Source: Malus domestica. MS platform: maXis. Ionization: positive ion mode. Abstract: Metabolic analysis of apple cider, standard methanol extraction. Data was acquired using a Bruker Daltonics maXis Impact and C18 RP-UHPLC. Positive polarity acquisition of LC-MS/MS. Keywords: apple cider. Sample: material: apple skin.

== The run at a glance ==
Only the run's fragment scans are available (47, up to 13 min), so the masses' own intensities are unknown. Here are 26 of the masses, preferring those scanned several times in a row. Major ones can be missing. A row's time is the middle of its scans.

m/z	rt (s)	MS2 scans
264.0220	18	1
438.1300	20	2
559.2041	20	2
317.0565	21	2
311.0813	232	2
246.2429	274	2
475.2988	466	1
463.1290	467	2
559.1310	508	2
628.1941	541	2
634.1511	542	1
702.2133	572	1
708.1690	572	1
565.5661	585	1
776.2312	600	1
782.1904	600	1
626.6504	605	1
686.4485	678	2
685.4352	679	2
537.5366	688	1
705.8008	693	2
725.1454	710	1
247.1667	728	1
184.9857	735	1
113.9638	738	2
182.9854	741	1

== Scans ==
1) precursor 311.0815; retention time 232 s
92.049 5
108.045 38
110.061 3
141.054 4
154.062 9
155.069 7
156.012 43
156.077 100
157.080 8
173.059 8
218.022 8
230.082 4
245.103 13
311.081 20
Likely Sulfadimethoxine, COc1cc(NS(=O)(=O)c2ccc(N)cc2)nc(OC)n1 (C12H14N4O4S, [M+H]+).
Peak formulas, by exact mass:
311.081 C12H15N4O4S+ (precursor)
245.103 C12H13N4O2+
218.022 C6H8N3O4S+ (piece *S(=O)(=O)Nc1cc(OC)nc(OC)n1)
156.077 C6H10N3O2+ (piece *Nc1cc(OC)nc(OC)n1)
156.012 C6H6NO2S+ (piece *S(=O)(=O)c1ccc(N)cc1)
154.062 C6H8N3O2+ (piece *Nc1cc(OC)nc(OC)n1)
141.054 C7H9O3+
108.045 C6H6NO+
92.049 C6H6N+ (piece *c1ccc(N)cc1)
Candidates for C12H14N4O4S [M+H]+, with the chance of each:
Sulfadimethoxine, COc1cc(NS(=O)(=O)c2ccc(N)cc2)nc(OC)n1 (0.79)
sulphamoprine, COc1cc(OC)nc(NS(=O)(=O)c2ccc(N)cc2)n1 (0.09)
Sulfadoxine, COc1ncnc(NS(=O)(=O)c2ccc(N)cc2)c1OC (0.05)
other (0.07)

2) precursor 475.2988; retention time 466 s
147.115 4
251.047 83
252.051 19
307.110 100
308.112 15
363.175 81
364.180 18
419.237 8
Ion C28H44O4P+, likely [M+H]+ of C28H43O4P; structure open.
Peak formulas, by exact mass:
419.237 C24H36O4P+
307.110 C16H20O4P+
251.047 C12H12O4P+

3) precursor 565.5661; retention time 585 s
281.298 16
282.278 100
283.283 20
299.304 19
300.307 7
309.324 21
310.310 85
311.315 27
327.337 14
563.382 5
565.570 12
Likely N-[2-(hexadecanoylamino)ethyl]octadecanamide, CCCCCCCCCCCCCCCCCC(=O)NCCNC(=O)CCCCCCCCCCCCCCC or a close isomer (C36H72N2O2, [M+H]+). Likely class: Fatty Acyls.
Peak formulas, by exact mass:
565.570 C36H73N2O2+ (precursor)
327.337 C20H43N2O+
310.310 C20H40NO+
309.324 C20H41N2+
299.304 C18H39N2O+
282.278 C18H36NO+

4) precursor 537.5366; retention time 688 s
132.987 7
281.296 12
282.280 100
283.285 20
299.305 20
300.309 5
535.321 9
Tentatively N-[2-(hexadecanoylamino)ethyl]hexadecanamide, CCCCCCCCCCCCCCCC(=O)NCCNC(=O)CCCCCCCCCCCCCCC or a related isomer (C34H68N2O2, [M+H]+).
Peak formulas, by exact mass:
299.305 C18H39N2O+
282.280 C18H36NO+
281.296 C18H37N2+

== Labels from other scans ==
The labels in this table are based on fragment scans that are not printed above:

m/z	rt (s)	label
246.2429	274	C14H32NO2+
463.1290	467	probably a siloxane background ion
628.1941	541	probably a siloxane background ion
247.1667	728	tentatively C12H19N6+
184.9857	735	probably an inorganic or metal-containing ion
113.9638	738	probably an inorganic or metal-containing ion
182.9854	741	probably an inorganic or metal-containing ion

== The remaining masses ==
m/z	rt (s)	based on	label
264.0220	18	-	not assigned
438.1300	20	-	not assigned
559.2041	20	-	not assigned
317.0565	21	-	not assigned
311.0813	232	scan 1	likely Sulfadimethoxine, C12H14N4O4S [M+H]+, often an added standard
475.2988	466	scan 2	probably C28H43O4P [M+H]+
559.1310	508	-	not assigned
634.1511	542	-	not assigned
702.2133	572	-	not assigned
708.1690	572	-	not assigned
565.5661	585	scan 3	likely N-[2-(hexadecanoylamino)ethyl]octadecanamide or an isomer, C36H72N2O2 [M+H]+, usually a lab contaminant
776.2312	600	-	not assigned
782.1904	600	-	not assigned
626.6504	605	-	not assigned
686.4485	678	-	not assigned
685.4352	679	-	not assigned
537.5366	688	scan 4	tentatively N-[2-(hexadecanoylamino)ethyl]hexadecanamide or an isomer, C34H68N2O2 [M+H]+, usually a lab contaminant
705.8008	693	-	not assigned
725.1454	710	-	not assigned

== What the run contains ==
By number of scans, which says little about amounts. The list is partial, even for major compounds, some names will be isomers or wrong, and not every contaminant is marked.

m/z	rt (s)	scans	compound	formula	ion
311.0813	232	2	likely Sulfadimethoxine, often an added standard	C12H14N4O4S	[M+H]+
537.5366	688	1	tentatively N-[2-(hexadecanoylamino)ethyl]hexadecanamide or an isomer, usually a lab contaminant	C34H68N2O2	[M+H]+
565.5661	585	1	likely N-[2-(hexadecanoylamino)ethyl]octadecanamide or an isomer, usually a lab contaminant	C36H72N2O2	[M+H]+